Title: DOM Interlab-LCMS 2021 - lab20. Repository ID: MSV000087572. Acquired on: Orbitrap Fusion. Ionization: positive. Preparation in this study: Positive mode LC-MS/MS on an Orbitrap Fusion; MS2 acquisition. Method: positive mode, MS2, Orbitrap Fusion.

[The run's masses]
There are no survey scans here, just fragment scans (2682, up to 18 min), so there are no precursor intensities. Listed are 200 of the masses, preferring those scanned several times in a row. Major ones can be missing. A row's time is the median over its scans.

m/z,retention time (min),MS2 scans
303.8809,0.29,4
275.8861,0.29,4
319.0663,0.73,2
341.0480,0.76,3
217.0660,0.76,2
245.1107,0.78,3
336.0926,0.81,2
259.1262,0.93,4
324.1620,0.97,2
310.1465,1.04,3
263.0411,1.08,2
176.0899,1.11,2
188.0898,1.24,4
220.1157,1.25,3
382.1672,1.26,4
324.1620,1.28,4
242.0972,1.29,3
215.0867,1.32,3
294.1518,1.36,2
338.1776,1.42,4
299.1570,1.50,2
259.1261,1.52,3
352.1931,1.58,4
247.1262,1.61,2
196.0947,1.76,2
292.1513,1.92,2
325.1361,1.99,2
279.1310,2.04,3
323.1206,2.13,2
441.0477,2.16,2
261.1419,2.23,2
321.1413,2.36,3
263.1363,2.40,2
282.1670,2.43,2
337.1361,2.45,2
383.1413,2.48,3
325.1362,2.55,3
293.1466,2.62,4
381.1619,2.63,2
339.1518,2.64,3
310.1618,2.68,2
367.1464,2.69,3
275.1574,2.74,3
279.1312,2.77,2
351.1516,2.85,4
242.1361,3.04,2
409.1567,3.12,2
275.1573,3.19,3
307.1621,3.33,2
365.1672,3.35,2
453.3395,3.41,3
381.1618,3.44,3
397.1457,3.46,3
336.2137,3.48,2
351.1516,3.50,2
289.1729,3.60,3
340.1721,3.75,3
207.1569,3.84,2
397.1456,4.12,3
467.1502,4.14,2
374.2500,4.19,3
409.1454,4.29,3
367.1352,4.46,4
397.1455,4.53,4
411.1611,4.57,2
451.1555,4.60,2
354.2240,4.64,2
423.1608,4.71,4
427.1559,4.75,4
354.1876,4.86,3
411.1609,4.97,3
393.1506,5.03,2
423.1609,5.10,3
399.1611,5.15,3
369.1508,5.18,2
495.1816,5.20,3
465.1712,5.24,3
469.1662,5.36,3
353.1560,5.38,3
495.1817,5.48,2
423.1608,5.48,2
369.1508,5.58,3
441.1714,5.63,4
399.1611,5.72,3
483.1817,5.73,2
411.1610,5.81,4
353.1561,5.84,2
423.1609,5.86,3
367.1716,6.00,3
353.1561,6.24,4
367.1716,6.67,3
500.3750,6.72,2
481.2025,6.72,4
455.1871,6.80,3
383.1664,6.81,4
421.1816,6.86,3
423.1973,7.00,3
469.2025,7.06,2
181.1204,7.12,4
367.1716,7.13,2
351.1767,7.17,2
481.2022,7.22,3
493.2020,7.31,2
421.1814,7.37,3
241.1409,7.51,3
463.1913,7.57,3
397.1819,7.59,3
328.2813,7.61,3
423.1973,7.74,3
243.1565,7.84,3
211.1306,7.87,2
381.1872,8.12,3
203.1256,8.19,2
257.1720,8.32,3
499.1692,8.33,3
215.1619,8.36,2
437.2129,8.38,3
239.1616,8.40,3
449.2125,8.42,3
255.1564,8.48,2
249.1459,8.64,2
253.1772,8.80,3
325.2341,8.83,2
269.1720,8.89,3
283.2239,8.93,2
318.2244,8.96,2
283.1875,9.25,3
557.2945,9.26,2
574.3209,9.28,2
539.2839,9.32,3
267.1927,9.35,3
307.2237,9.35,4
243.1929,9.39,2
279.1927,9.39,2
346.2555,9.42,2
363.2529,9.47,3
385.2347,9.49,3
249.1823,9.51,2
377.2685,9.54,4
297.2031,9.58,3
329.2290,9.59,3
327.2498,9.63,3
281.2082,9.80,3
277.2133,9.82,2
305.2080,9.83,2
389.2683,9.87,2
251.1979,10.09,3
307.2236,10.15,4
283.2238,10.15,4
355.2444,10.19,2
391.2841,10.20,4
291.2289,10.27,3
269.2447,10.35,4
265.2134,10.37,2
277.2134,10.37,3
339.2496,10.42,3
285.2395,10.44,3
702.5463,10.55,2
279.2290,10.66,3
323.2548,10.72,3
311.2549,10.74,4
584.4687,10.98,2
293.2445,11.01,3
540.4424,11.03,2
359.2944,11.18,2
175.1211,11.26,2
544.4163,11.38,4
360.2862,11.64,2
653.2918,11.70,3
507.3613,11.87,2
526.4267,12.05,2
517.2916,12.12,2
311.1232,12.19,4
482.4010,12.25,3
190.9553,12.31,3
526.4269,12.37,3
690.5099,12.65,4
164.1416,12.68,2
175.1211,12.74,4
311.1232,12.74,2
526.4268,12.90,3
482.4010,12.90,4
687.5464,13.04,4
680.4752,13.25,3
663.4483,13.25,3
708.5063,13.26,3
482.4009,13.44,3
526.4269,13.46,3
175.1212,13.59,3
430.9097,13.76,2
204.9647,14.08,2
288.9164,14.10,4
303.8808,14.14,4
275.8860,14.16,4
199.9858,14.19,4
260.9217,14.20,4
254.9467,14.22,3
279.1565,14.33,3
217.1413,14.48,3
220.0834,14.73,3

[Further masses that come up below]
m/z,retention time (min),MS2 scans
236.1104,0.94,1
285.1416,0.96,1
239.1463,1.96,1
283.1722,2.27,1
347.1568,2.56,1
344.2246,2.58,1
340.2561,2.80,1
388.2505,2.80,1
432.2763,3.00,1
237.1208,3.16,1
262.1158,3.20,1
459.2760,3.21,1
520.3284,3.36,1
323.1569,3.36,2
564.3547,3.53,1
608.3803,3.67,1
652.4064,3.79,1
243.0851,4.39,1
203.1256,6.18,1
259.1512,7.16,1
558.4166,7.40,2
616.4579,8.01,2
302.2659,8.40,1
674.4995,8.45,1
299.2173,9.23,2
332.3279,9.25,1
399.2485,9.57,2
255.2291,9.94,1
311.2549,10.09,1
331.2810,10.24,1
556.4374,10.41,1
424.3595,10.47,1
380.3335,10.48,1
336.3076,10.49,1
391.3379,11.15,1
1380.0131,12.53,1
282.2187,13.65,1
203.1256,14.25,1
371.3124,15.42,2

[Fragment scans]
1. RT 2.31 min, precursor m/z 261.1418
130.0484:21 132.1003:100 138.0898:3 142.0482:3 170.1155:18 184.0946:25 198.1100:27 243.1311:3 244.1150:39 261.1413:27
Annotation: [M+H]+ of C11H20N2O5; a weak lead is gamma-Glutamylleucine, CC(C)CC(NC(=O)CCC(N)C(=O)O)C(=O)O or something close to it. Confidence 0.65. Likely class: Carboxylic acids and derivatives.
Fragment ions:
  261.1413 precursor
  244.1150 C11H18NO5+ (loss of NH3)
  198.1100 C10H16NO3+ (loss of CH5NO2)
  184.0946 C9H14NO3+ (loss of C2H7NO2)
  170.1155 C9H16NO2+ (loss of C2H5NO3)
  132.1003 C6H14NO2+ (loss of C5H7NO3)
  130.0484 C5H8NO3+ (loss of C6H13NO2)

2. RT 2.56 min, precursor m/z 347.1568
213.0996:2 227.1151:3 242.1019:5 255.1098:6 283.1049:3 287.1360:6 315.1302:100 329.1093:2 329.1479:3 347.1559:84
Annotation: [M+H]+ of C18H22N2O5; a weak lead is COc1cc(-c2nc3c(n2O)C(=O)CC(C)(C)C3)cc(OC)c1OC or something close to it. Confidence 0.52.
Fragment ions:
  347.1559 precursor
  315.1302 C17H19N2O4+ (loss of CH4O)
  287.1360 C16H19N2O3+ (loss of C2H4O2)
  255.1098 C15H15N2O2+ (loss of C3H8O3)

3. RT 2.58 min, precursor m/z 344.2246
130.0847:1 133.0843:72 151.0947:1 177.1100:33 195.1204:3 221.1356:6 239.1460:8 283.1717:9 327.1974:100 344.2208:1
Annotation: C14H30O8, seen as [M+NH4]+; assigned to heptaethylene glycol, OCCOCCOCCOCCOCCOCCOCCO. Confidence 0.99. Likely class: Organooxygen compounds.
Fragment ions:
  344.2208 precursor
  327.1974 C14H31O8+ (loss of NH3)
  283.1717 C12H27O7+ from *OCCOCCOCCOCCOCCOCCO
  239.1460 C10H23O6+ from *OCCOCCOCCOCCOCCO
  177.1100 C8H17O4+ from *CCOCCOCCOCCO
  133.0843 C6H13O3+ from *CCOCCOCCO
Structure candidates for C14H30O8 [M+NH4]+, most likely first:
  heptaethylene glycol, OCCOCCOCCOCCOCCOCCOCCO 0.99
  none of these 0.01

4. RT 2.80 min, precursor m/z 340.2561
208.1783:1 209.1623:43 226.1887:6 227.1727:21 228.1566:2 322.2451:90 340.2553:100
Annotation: [M+H]+ of C18H33N3O3, probably O=C1CCCCCNC(=O)CCCCCNC(=O)CCCCCN1. Confidence 0.74. Likely class: Lactams.
Fragment ions:
  340.2553 precursor
  322.2451 C18H32N3O2+ (loss of H2O)
  227.1727 C12H23N2O2+ (loss of C6H11NO)
  226.1887 C12H24N3O+ (loss of C6H10O2)
  209.1623 C12H21N2O+ (loss of C6H13NO2)
Structure candidates for C18H33N3O3 [M+H]+, most likely first:
  O=C1CCCCCNC(=O)CCCCCNC(=O)CCCCCN1 0.74
  none of these 0.26

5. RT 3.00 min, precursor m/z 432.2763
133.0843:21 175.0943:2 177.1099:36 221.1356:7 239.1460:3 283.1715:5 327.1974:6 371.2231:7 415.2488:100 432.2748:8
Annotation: [M+NH4]+ of C18H38O10, probably Nonaethylene glycol, OCCOCCOCCOCCOCCOCCOCCOCCOCCO. Confidence 0.84. Likely class: Organooxygen compounds.
Fragment ions:
  432.2748 precursor
  415.2488 C18H39O10+ (loss of NH3)
  371.2231 C16H35O9+ from *OCCOCCOCCOCCOCCOCCOCCOCCO
  327.1974 C14H31O8+ from *OCCOCCOCCOCCOCCOCCOCCO
  283.1715 C12H27O7+ from *OCCOCCOCCOCCOCCOCCO
  221.1356 C10H21O5+ from *CCOCCOCCOCCOCCO
  177.1099 C8H17O4+ from *CCOCCOCCOCCO
  133.0843 C6H13O3+ from *CCOCCOCCO
Structure candidates for C18H38O10 [M+NH4]+, most likely first:
  Nonaethylene glycol, OCCOCCOCCOCCOCCOCCOCCOCCOCCO 0.84
  none of these 0.16

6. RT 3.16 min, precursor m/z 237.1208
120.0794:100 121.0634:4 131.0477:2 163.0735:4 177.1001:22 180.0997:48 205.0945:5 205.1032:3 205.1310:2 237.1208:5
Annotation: [M+H]+ of C12H16N2O3; probably methyl (2S)-2-[(2-aminoacetyl)amino]-3-phenylpropanoate, COC(=O)C(Cc1ccccc1)NC(=O)CN or a near isomer. Confidence 0.74. Likely class: Carboxylic acids and derivatives.
Fragment ions:
  237.1208 precursor
  205.0945 C11H13N2O2+ (loss of CH4O)
  180.0997 C10H14NO2+ (loss of C2H3NO)
  177.1001 C10H13N2O+ (loss of C2H4O2)
  163.0735 C10H11O2+ (loss of C2H6N2O)
  121.0634 C8H9O+ (loss of C4H8N2O2)
  120.0794 C8H10N+ (loss of C4H7NO3)

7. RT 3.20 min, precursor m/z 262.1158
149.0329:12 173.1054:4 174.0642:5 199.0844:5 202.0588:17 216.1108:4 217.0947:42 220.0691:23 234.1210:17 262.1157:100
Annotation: [M+H]+ of C13H15N3O3, probably Imazapyr, CC(C)C1(C)NC(c2ncccc2C(=O)O)=NC1=O. Confidence 0.85. Likely class: Carboxylic acids and derivatives.
Fragment ions:
  262.1157 precursor
  234.1210 C12H16N3O2+ (loss of CO)
  220.0691 C10H10N3O3+ (loss of C3H6)
  217.0947 C12H13N2O2+ (loss of CH3NO)
  216.1108 C12H14N3O+ (loss of CH2O2)
  202.0588 C10H8N3O2+ (loss of C3H8O)
  199.0844 C12H11N2O+ (loss of CH5NO2)
  174.0642 C9H8N3O+ (loss of C4H8O2)
  173.1054 C11H13N2+ (loss of C2H3NO3)
  149.0329 C7H5N2O2+ (loss of C6H11NO)
Structure candidates for C13H15N3O3 [M+H]+, most likely first:
  Imazapyr, CC(C)C1(C)NC(c2ncccc2C(=O)O)=NC1=O 0.85
  none of these 0.15

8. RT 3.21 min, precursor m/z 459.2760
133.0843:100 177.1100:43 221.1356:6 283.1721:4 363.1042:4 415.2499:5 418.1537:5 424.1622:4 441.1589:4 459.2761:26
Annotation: [M+H]+ of C20H42O11, probably decaethylene glycol, OCCOCCOCCOCCOCCOCCOCCOCCOCCOCCO. Confidence 0.83. Likely class: Organooxygen compounds.
Fragment ions:
  459.2761 precursor
  415.2499 C18H39O10+ (loss of C2H4O)
  221.1356 C10H21O5+ from *CCOCCOCCOCCOCCO
  177.1100 C8H17O4+ from *CCOCCOCCOCCO
  133.0843 C6H13O3+ from *CCOCCOCCO
Structure candidates for C20H42O11 [M+H]+, most likely first:
  decaethylene glycol, OCCOCCOCCOCCOCCOCCOCCOCCOCCOCCO 0.83
  none of these 0.17

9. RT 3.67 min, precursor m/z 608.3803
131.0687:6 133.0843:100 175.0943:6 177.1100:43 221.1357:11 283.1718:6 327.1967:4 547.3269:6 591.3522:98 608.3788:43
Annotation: [M+NH4]+ of C26H54O14, probably HO-PEG13-OH, OCCOCCOCCOCCOCCOCCOCCOCCOCCOCCOCCOCCOCCO. Confidence 0.83. Likely class: Organooxygen compounds.
Fragment ions:
  608.3788 precursor
  591.3522 C26H55O14+ (loss of NH3)
  547.3269 C24H51O13+ from *OCCOCCOCCOCCOCCOCCOCCOCCOCCOCCOCCOCCO
  327.1967 C14H31O8+ from *OCCOCCOCCOCCOCCOCCOCCO
  283.1718 C12H27O7+ from *OCCOCCOCCOCCOCCOCCO
  221.1357 C10H21O5+ from *CCOCCOCCOCCOCCO
  177.1100 C8H17O4+ from *CCOCCOCCOCCO
  175.0943 C8H15O4+
  133.0843 C6H13O3+ from *CCOCCOCCO
  131.0687 C6H11O3+
Structure candidates for C26H54O14 [M+NH4]+, most likely first:
  HO-PEG13-OH, OCCOCCOCCOCCOCCOCCOCCOCCOCCOCCOCCOCCOCCO 0.83
  none of these 0.17

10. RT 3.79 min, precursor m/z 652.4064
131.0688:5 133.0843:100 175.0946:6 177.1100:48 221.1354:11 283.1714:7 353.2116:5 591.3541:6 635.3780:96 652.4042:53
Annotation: [M+NH4]+ of C28H58O15, probably HO-PEG14-OH, OCCOCCOCCOCCOCCOCCOCCOCCOCCOCCOCCOCCOCCOCCO. Confidence 0.78. Likely class: Organooxygen compounds.
Fragment ions:
  652.4042 precursor
  635.3780 C28H59O15+ (loss of NH3)
  353.2116 C16H33O8+ from *CCOCCOCCOCCOCCOCCOCCOCCO
  283.1714 C12H27O7+ from *OCCOCCOCCOCCOCCOCCO
  221.1354 C10H21O5+ from *CCOCCOCCOCCOCCO
  177.1100 C8H17O4+ from *CCOCCOCCOCCO
  175.0946 C8H15O4+
  133.0843 C6H13O3+ from *CCOCCOCCO
  131.0688 C6H11O3+
Structure candidates for C28H58O15 [M+NH4]+, most likely first:
  HO-PEG14-OH, OCCOCCOCCOCCOCCOCCOCCOCCOCCOCCOCCOCCOCCOCCO 0.78
  none of these 0.22

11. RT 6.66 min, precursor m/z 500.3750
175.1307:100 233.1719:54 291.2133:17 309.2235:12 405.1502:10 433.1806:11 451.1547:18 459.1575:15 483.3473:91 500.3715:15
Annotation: [M+NH4]+ of C24H50O9; a weak lead is PPG (8), CC(O)COC(C)COC(C)COC(C)COC(C)COC(C)COC(C)COC(C)CO or something close to it. Confidence 0.70.
Fragment ions:
  500.3715 precursor
  483.3473 C24H51O9+ (loss of NH3)
  309.2235 C15H33O6+ (loss of C9H21NO3)
  233.1719 C12H25O4+
  175.1307 C9H19O3+
Structure candidates for C24H50O9 [M+NH4]+, most likely first:
  PPG (8), CC(O)COC(C)COC(C)COC(C)COC(C)COC(C)COC(C)COC(C)CO 0.14
  OCCCOCCCOCCCOCCCOCCCOCCCOCCCOCCCO 0.04
  none of these 0.82

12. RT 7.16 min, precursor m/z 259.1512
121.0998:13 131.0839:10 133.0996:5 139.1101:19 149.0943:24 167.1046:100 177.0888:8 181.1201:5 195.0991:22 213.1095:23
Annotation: [M+H]+ of C13H22O5; a weak lead is dimethyl 4-oxoundecanedioate, COC(=O)CCCCCCC(=O)CCC(=O)OC or something close to it. Confidence 0.50.
Fragment ions:
  213.1095 C11H17O4+ (loss of C2H6O)
  195.0991 C11H15O3+
  181.1201 C11H17O2+ (loss of C2H6O3)
  177.0888 C11H13O2+
  167.1046 C10H15O2+ (loss of C3H8O3)
  149.0943 C10H13O+
  139.1101 C9H15O+ (loss of C4H8O4)
  133.0996 C10H13+
  131.0839 C10H11+
  121.0998 C9H13+ (loss of C4H10O5)
Structure candidates for C13H22O5 [M+H]+, most likely first:
  dimethyl 4-oxoundecanedioate, COC(=O)CCCCCCC(=O)CCC(=O)OC 0.14
  none of these 0.86

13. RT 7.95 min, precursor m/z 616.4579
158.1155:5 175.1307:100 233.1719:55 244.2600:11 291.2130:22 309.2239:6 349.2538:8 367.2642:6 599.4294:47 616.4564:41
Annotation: [M+NH4]+ of C30H62O11; probably PPG (10), CC(O)COC(C)COC(C)COC(C)COC(C)COC(C)COC(C)COC(C)COC(C)COC(C)CO or a near isomer. Confidence 0.70.
Fragment ions:
  616.4564 precursor
  599.4294 C30H63O11+ (loss of NH3)
  367.2642 C18H39O7+
  309.2239 C15H33O6+
  291.2130 C15H31O5+
  244.2600 C15H34NO+
  233.1719 C12H25O4+
  175.1307 C9H19O3+
  158.1155 C8H16NO2+
Structure candidates for C30H62O11 [M+NH4]+, most likely first:
  PPG (10), CC(O)COC(C)COC(C)COC(C)COC(C)COC(C)COC(C)COC(C)COC(C)COC(C)CO 0.27
  none of these 0.73

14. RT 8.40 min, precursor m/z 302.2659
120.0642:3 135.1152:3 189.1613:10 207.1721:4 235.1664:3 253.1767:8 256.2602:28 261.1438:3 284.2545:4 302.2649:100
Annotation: [M+H]+ of C17H35NO3; probably CCCCCCCCCCCCCNC(C(=O)O)C(C)O or a near isomer. Confidence 0.78. Likely class: Carboxylic acids and derivatives.
Fragment ions:
  302.2649 precursor
  284.2545 C17H34NO2+ (loss of H2O)
  256.2602 C16H34NO+ (loss of CH2O2)
  207.1721 C14H23O+
  189.1613 C14H21+
  135.1152 C10H15+
  120.0642 C4H10NO3+ (loss of C13H26)
Structure candidates for C17H35NO3 [M+H]+, most likely first:
  CCCCCCCCCCCCCNC(C(=O)O)C(C)O 0.35
  none of these 0.65

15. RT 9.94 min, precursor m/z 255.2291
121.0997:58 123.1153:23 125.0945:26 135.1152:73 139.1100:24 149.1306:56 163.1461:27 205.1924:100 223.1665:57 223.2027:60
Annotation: A weak lead: FA 15:1 methyl ester, C16H30O2, [M+H]+. Confidence 0.55.
Fragment ions:
  223.2027 C15H27O+ (loss of CH4O)
  205.1924 C15H25+
  139.1100 C9H15O+ (loss of C7H16O)
  135.1152 C10H15+
  125.0945 C8H13O+ (loss of C8H18O)
  123.1153 C9H15+ (loss of C7H16O2)
  121.0997 C9H13+

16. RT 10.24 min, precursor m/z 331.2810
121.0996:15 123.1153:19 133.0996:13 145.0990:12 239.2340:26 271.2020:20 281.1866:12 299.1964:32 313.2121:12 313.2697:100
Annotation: A weak lead: MG 16:0, C19H38O4, [M+H]+. Confidence 0.55.
Fragment ions:
  313.2697 C19H37O3+ (loss of H2O)
  239.2340 C16H31O+ (loss of C3H8O3)
  145.0990 C11H13+
  133.0996 C10H13+
  123.1153 C9H15+
  121.0996 C9H13+

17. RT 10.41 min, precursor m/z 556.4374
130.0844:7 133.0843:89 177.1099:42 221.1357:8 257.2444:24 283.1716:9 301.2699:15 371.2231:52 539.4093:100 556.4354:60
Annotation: [M+NH4]+ of C28H58O9; a weak lead is Octaethylene glycol monododecyl ether, CCCCCCCCCCCCOCCOCCOCCOCCOCCOCCOCCOCCO or something close to it. Confidence 0.56. Likely class: Organooxygen compounds.
Fragment ions:
  556.4354 precursor
  539.4093 C28H59O9+ (loss of NH3)
  371.2231 C16H35O9+ (loss of C12H27N)
  301.2699 C18H37O3+
  283.1716 C12H27O7+
  257.2444 C16H33O2+
  221.1357 C10H21O5+
  177.1099 C8H17O4+
  133.0843 C6H13O3+

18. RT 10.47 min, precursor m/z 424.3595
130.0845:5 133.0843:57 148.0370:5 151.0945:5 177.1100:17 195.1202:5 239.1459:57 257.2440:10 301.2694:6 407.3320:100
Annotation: [M+NH4]+ of C22H46O6; probably Laureth-5, CCCCCCCCCCCCOCCOCCOCCOCCOCCO or a near isomer. Confidence 0.74. Likely class: Organooxygen compounds.
Fragment ions:
  407.3320 C22H47O6+ (loss of NH3)
  239.1459 C10H23O6+ (loss of C12H27N)
  195.1202 C8H19O5+
  151.0945 C6H15O4+

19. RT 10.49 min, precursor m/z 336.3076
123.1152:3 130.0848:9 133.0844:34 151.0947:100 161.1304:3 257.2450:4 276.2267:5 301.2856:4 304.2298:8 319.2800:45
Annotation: [M+NH4]+ of C18H38O4; probably Triethylene Glycol Monododecyl Ether, CCCCCCCCCCCCOCCOCCOCCO or a near isomer. Confidence 0.76. Likely class: Organooxygen compounds.
Fragment ions:
  319.2800 C18H39O4+ (loss of NH3)
  151.0947 C6H15O4+ (loss of C12H27N)

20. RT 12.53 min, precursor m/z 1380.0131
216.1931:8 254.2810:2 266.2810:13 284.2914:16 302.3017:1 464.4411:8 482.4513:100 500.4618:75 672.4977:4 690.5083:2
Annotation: A weak lead: HexCer 31:1;O4, C37H71NO10, [2M+H]+. Another ion of the same compound would help confirm this. Confidence 0.53.
Fragment ions:
  500.4618 C30H62NO4+
  482.4513 C30H60NO3+
  464.4411 C30H58NO2+
  284.2914 C18H38NO+
  266.2810 C18H36N+
  216.1931 C12H26NO2+

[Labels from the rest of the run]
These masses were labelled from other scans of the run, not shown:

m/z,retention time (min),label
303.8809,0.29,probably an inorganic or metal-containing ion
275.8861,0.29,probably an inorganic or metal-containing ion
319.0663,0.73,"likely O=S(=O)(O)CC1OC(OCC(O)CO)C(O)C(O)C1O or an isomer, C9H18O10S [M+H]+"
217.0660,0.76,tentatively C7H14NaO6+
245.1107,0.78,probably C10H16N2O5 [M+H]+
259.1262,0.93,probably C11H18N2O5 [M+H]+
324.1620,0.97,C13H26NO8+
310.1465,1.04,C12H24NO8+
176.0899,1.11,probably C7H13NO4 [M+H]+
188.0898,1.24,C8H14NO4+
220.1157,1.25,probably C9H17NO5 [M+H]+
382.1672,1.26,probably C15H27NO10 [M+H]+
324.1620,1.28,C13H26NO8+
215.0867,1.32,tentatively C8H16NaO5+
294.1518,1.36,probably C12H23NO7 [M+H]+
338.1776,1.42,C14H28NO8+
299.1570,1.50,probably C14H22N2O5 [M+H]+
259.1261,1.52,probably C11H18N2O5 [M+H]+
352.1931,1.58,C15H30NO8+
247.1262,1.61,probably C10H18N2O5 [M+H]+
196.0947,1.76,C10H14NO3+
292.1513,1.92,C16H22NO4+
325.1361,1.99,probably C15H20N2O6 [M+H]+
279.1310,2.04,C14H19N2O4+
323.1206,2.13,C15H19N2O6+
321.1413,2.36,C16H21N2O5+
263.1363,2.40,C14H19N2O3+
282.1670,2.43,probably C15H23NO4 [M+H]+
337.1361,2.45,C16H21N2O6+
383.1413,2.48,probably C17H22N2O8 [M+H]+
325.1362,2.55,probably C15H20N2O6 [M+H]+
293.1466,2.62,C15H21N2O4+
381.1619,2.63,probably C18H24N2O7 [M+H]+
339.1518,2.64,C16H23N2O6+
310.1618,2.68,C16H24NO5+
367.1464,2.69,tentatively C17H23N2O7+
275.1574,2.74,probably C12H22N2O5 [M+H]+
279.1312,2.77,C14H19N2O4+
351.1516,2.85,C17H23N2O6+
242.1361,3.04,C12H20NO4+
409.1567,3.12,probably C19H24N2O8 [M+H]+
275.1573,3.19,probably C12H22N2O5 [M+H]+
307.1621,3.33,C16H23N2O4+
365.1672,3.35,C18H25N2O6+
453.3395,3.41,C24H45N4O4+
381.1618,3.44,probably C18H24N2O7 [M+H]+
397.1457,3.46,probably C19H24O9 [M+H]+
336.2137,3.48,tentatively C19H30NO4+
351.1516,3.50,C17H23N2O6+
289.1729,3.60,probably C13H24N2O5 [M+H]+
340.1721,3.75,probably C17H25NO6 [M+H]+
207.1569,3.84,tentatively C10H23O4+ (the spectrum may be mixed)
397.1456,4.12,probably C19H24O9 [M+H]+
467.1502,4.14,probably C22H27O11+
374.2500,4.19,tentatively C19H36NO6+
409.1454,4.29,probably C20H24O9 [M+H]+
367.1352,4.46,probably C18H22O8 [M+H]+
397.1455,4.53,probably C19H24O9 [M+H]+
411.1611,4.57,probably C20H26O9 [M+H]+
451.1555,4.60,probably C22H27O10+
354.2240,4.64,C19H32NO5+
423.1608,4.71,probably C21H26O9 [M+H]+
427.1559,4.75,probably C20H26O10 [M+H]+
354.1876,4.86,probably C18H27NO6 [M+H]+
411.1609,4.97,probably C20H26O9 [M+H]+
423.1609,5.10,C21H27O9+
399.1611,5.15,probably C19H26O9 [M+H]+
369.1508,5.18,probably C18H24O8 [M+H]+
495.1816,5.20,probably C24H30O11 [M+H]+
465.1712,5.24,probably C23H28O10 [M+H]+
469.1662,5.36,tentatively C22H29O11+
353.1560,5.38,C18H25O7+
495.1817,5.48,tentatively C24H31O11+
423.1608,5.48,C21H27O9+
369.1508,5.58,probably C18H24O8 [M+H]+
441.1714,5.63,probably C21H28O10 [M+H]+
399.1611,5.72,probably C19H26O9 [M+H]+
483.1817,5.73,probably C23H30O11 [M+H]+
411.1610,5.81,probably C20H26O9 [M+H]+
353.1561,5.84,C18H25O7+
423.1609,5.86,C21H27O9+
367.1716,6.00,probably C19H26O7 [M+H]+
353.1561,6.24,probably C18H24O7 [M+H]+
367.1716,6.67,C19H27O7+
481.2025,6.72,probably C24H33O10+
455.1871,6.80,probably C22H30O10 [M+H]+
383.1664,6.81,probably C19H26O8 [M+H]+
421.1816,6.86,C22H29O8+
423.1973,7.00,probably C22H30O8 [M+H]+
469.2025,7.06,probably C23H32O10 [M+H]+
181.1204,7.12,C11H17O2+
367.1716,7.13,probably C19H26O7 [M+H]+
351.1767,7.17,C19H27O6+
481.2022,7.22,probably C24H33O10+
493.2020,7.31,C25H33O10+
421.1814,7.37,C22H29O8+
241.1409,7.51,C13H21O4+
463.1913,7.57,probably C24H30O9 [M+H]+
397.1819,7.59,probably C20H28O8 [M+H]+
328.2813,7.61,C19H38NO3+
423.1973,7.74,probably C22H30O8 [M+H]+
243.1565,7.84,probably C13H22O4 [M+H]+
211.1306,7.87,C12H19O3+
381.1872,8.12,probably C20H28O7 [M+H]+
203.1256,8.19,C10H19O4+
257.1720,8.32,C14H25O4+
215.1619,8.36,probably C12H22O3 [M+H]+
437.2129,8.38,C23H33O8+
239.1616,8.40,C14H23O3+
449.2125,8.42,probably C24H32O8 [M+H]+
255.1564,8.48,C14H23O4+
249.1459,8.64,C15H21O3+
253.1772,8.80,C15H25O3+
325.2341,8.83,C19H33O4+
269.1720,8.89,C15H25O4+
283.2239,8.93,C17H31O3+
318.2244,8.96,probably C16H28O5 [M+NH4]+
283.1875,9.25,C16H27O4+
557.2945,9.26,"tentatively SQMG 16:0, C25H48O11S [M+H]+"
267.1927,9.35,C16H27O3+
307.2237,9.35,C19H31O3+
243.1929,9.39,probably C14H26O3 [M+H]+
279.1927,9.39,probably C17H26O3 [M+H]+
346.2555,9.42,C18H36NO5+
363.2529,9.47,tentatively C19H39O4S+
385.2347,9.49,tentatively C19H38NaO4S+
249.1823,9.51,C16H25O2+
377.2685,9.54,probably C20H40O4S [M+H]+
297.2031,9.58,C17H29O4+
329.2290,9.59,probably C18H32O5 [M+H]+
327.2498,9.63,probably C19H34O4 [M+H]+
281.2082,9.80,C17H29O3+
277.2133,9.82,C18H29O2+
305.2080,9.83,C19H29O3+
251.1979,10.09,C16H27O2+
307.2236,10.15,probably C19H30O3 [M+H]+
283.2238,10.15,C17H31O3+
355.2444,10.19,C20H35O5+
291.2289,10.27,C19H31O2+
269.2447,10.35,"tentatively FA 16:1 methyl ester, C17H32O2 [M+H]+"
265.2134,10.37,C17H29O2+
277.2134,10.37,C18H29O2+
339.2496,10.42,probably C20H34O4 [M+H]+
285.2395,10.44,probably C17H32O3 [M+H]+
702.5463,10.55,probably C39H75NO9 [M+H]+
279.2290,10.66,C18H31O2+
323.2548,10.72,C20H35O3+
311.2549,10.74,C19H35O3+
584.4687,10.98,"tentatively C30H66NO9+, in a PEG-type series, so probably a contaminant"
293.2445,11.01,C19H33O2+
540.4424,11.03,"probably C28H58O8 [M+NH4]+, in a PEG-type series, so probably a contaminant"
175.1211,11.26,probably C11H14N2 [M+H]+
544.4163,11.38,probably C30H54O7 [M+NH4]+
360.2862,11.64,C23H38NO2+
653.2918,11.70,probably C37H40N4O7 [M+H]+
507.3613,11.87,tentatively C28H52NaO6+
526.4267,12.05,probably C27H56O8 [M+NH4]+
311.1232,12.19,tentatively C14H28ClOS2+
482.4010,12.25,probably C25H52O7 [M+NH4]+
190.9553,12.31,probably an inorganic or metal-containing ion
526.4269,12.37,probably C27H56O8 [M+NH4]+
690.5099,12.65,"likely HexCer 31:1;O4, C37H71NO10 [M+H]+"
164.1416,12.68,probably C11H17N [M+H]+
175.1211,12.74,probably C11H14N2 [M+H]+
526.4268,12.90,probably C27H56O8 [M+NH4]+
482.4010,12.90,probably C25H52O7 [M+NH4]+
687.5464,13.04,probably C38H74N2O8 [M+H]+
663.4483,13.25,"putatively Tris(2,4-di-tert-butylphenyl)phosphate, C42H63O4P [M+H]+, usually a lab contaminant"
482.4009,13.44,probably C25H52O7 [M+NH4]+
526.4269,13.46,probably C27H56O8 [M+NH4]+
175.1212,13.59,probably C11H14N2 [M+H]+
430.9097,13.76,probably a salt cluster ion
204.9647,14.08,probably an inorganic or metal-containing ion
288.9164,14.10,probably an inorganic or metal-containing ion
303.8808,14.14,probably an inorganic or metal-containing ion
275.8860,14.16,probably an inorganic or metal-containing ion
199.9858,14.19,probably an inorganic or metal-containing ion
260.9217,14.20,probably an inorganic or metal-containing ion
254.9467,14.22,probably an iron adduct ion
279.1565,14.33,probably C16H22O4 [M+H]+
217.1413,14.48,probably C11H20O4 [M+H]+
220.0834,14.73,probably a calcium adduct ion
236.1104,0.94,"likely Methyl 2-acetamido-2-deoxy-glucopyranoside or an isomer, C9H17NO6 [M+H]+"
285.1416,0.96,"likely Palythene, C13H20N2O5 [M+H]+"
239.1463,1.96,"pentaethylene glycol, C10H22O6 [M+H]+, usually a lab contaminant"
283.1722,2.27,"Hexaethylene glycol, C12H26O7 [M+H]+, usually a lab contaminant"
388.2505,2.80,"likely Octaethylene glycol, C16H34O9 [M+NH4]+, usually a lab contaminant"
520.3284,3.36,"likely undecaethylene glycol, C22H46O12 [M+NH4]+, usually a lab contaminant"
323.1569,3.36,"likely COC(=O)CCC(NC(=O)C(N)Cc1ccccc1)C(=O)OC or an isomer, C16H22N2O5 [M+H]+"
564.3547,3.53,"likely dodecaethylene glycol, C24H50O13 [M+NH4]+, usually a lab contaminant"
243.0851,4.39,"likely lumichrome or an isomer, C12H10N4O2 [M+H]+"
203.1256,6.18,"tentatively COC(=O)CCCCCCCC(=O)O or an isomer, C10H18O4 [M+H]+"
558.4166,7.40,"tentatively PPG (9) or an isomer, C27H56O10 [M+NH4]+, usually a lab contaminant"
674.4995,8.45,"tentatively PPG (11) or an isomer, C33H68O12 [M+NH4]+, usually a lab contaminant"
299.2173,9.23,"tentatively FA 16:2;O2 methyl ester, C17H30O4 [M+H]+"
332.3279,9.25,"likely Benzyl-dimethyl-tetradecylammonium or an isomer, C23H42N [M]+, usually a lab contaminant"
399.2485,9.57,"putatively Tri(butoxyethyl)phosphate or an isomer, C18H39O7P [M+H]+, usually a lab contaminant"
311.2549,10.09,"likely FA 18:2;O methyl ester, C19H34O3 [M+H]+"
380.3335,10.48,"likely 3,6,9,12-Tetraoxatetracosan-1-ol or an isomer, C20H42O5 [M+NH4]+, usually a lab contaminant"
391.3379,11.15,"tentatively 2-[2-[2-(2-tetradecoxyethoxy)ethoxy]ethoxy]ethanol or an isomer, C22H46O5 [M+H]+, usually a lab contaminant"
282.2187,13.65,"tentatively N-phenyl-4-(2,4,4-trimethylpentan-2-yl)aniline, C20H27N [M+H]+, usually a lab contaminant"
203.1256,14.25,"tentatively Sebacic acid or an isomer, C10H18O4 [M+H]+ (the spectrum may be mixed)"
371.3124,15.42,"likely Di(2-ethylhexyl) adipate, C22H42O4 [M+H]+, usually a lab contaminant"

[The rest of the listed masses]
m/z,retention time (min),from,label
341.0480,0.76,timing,probably [M+Na]+ of the molecule that gives 319.0663 (likely O=S(=O)(O)CC1OC(OCC(O)CO)C(O)C(O)C1O or an isomer)
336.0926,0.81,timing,probably [M+NH4]+ of the molecule that gives 319.0663 (likely O=S(=O)(O)CC1OC(OCC(O)CO)C(O)C(O)C1O or an isomer)
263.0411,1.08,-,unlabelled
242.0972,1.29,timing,probably [M+Na]+ of the molecule that gives 220.1157 (C9H17NO5)
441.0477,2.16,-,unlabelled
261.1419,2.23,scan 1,"tentatively gamma-Glutamylleucine or an isomer, C11H20N2O5 [M+H]+"
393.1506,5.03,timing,probably [M+H-H2O]+ of the molecule that gives 411.1609 (C20H26O9)
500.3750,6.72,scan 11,"tentatively PPG (8) or an isomer, C24H50O9 [M+NH4]+, usually a lab contaminant"
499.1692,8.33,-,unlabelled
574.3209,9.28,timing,probably [M+NH4]+ of the molecule that gives 557.2945 (tentatively SQMG 16:0)
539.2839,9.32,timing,probably [M+H-H2O]+ of the molecule that gives 557.2945 (tentatively SQMG 16:0)
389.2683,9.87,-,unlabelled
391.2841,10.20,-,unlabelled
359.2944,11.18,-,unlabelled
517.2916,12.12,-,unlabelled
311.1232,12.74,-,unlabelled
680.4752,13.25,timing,"probably [M+NH4]+ of the molecule that gives 663.4483 (putatively Tris(2,4-di-tert-butylphenyl)phosphate), usually a lab contaminant"
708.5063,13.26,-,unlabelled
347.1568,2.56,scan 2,"tentatively COc1cc(-c2nc3c(n2O)C(=O)CC(C)(C)C3)cc(OC)c1OC or an isomer, C18H22N2O5 [M+H]+"
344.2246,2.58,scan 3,"heptaethylene glycol, C14H30O8 [M+NH4]+, usually a lab contaminant"
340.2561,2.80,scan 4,"likely O=C1CCCCCNC(=O)CCCCCNC(=O)CCCCCN1, C18H33N3O3 [M+H]+, usually a lab contaminant"
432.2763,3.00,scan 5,"likely Nonaethylene glycol, C18H38O10 [M+NH4]+, usually a lab contaminant"
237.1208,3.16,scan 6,"likely methyl (2S)-2-[(2-aminoacetyl)amino]-3-phenylpropanoate or an isomer, C12H16N2O3 [M+H]+"
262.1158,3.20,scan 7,"likely Imazapyr, C13H15N3O3 [M+H]+"
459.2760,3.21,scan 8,"likely decaethylene glycol, C20H42O11 [M+H]+, usually a lab contaminant"
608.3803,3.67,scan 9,"likely HO-PEG13-OH, C26H54O14 [M+NH4]+, usually a lab contaminant"
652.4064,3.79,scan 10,"likely HO-PEG14-OH, C28H58O15 [M+NH4]+, usually a lab contaminant"
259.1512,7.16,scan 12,"tentatively dimethyl 4-oxoundecanedioate or an isomer, C13H22O5 [M+H]+"
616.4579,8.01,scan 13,"likely PPG (10) or an isomer, C30H62O11 [M+NH4]+, usually a lab contaminant"
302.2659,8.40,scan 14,"likely CCCCCCCCCCCCCNC(C(=O)O)C(C)O or an isomer, C17H35NO3 [M+H]+"
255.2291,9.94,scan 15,"tentatively FA 15:1 methyl ester, C16H30O2 [M+H]+"
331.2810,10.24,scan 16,"tentatively MG 16:0, C19H38O4 [M+H]+"
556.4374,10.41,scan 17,"tentatively Octaethylene glycol monododecyl ether or an isomer, C28H58O9 [M+NH4]+, usually a lab contaminant"
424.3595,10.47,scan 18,"likely Laureth-5 or an isomer, C22H46O6 [M+NH4]+, usually a lab contaminant"
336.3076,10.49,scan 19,"likely Triethylene Glycol Monododecyl Ether or an isomer, C18H38O4 [M+NH4]+, usually a lab contaminant"
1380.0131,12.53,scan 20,"tentatively HexCer 31:1;O4, C37H71NO10 [2M+H]+"

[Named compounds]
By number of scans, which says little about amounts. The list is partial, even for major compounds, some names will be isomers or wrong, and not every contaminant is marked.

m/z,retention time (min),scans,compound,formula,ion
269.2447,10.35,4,tentatively FA 16:1 methyl ester,C17H32O2,[M+H]+
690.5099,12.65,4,likely HexCer 31:1;O4,C37H71NO10,[M+H]+
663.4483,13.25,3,"putatively Tris(2,4-di-tert-butylphenyl)phosphate, usually a lab contaminant",C42H63O4P,[M+H]+
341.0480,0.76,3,likely O=S(=O)(O)CC1OC(OCC(O)CO)C(O)C(O)C1O or an isomer,C9H18O10S,probably [M+Na]+
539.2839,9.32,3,tentatively SQMG 16:0,C25H48O11S,probably [M+H-H2O]+
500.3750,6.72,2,"tentatively PPG (8) or an isomer, usually a lab contaminant",C24H50O9,[M+NH4]+
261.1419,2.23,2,tentatively gamma-Glutamylleucine or an isomer,C11H20N2O5,[M+H]+
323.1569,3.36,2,likely COC(=O)CCC(NC(=O)C(N)Cc1ccccc1)C(=O)OC or an isomer,C16H22N2O5,[M+H]+
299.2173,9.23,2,tentatively FA 16:2;O2 methyl ester,C17H30O4,[M+H]+
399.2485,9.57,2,"putatively Tri(butoxyethyl)phosphate or an isomer, usually a lab contaminant",C18H39O7P,[M+H]+
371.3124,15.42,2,"likely Di(2-ethylhexyl) adipate, usually a lab contaminant",C22H42O4,[M+H]+
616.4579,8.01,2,"likely PPG (10) or an isomer, usually a lab contaminant",C30H62O11,[M+NH4]+
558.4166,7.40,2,"tentatively PPG (9) or an isomer, usually a lab contaminant",C27H56O10,[M+NH4]+
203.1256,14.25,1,tentatively Sebacic acid or an isomer (the spectrum may be mixed),C10H18O4,[M+H]+
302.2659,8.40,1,likely CCCCCCCCCCCCCNC(C(=O)O)C(C)O or an isomer,C17H35NO3,[M+H]+
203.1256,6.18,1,tentatively COC(=O)CCCCCCCC(=O)O or an isomer,C10H18O4,[M+H]+
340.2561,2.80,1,"likely O=C1CCCCCNC(=O)CCCCCNC(=O)CCCCCN1, usually a lab contaminant",C18H33N3O3,[M+H]+
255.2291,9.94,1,tentatively FA 15:1 methyl ester,C16H30O2,[M+H]+
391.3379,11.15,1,"tentatively 2-[2-[2-(2-tetradecoxyethoxy)ethoxy]ethoxy]ethanol or an isomer, usually a lab contaminant",C22H46O5,[M+H]+
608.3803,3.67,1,"likely HO-PEG13-OH, usually a lab contaminant",C26H54O14,[M+NH4]+
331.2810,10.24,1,tentatively MG 16:0,C19H38O4,[M+H]+
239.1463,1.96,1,"pentaethylene glycol, usually a lab contaminant",C10H22O6,[M+H]+
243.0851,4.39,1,likely lumichrome or an isomer,C12H10N4O2,[M+H]+
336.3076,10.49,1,"likely Triethylene Glycol Monododecyl Ether or an isomer, usually a lab contaminant",C18H38O4,[M+NH4]+
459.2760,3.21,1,"likely decaethylene glycol, usually a lab contaminant",C20H42O11,[M+H]+
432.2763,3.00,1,"likely Nonaethylene glycol, usually a lab contaminant",C18H38O10,[M+NH4]+
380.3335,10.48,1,"likely 3,6,9,12-Tetraoxatetracosan-1-ol or an isomer, usually a lab contaminant",C20H42O5,[M+NH4]+
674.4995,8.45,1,"tentatively PPG (11) or an isomer, usually a lab contaminant",C33H68O12,[M+NH4]+
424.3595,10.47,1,"likely Laureth-5 or an isomer, usually a lab contaminant",C22H46O6,[M+NH4]+
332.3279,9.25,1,"likely Benzyl-dimethyl-tetradecylammonium or an isomer, usually a lab contaminant",C23H42N,[M]+
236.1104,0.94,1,likely Methyl 2-acetamido-2-deoxy-glucopyranoside or an isomer,C9H17NO6,[M+H]+
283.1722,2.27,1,"Hexaethylene glycol, usually a lab contaminant",C12H26O7,[M+H]+
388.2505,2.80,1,"likely Octaethylene glycol, usually a lab contaminant",C16H34O9,[M+NH4]+
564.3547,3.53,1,"likely dodecaethylene glycol, usually a lab contaminant",C24H50O13,[M+NH4]+
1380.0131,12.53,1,tentatively HexCer 31:1;O4,C37H71NO10,[2M+H]+
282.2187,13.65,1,"tentatively N-phenyl-4-(2,4,4-trimethylpentan-2-yl)aniline, usually a lab contaminant",C20H27N,[M+H]+
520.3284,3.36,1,"likely undecaethylene glycol, usually a lab contaminant",C22H46O12,[M+NH4]+
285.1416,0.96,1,likely Palythene,C13H20N2O5,[M+H]+
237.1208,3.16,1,likely methyl (2S)-2-[(2-aminoacetyl)amino]-3-phenylpropanoate or an isomer,C12H16N2O3,[M+H]+
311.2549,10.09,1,likely FA 18:2;O methyl ester,C19H34O3,[M+H]+
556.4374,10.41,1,"tentatively Octaethylene glycol monododecyl ether or an isomer, usually a lab contaminant",C28H58O9,[M+NH4]+
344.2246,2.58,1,"heptaethylene glycol, usually a lab contaminant",C14H30O8,[M+NH4]+
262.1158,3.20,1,likely Imazapyr,C13H15N3O3,[M+H]+
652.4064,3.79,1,"likely HO-PEG14-OH, usually a lab contaminant",C28H58O15,[M+NH4]+
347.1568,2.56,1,tentatively COc1cc(-c2nc3c(n2O)C(=O)CC(C)(C)C3)cc(OC)c1OC or an isomer,C18H22N2O5,[M+H]+
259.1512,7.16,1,tentatively dimethyl 4-oxoundecanedioate or an isomer,C13H22O5,[M+H]+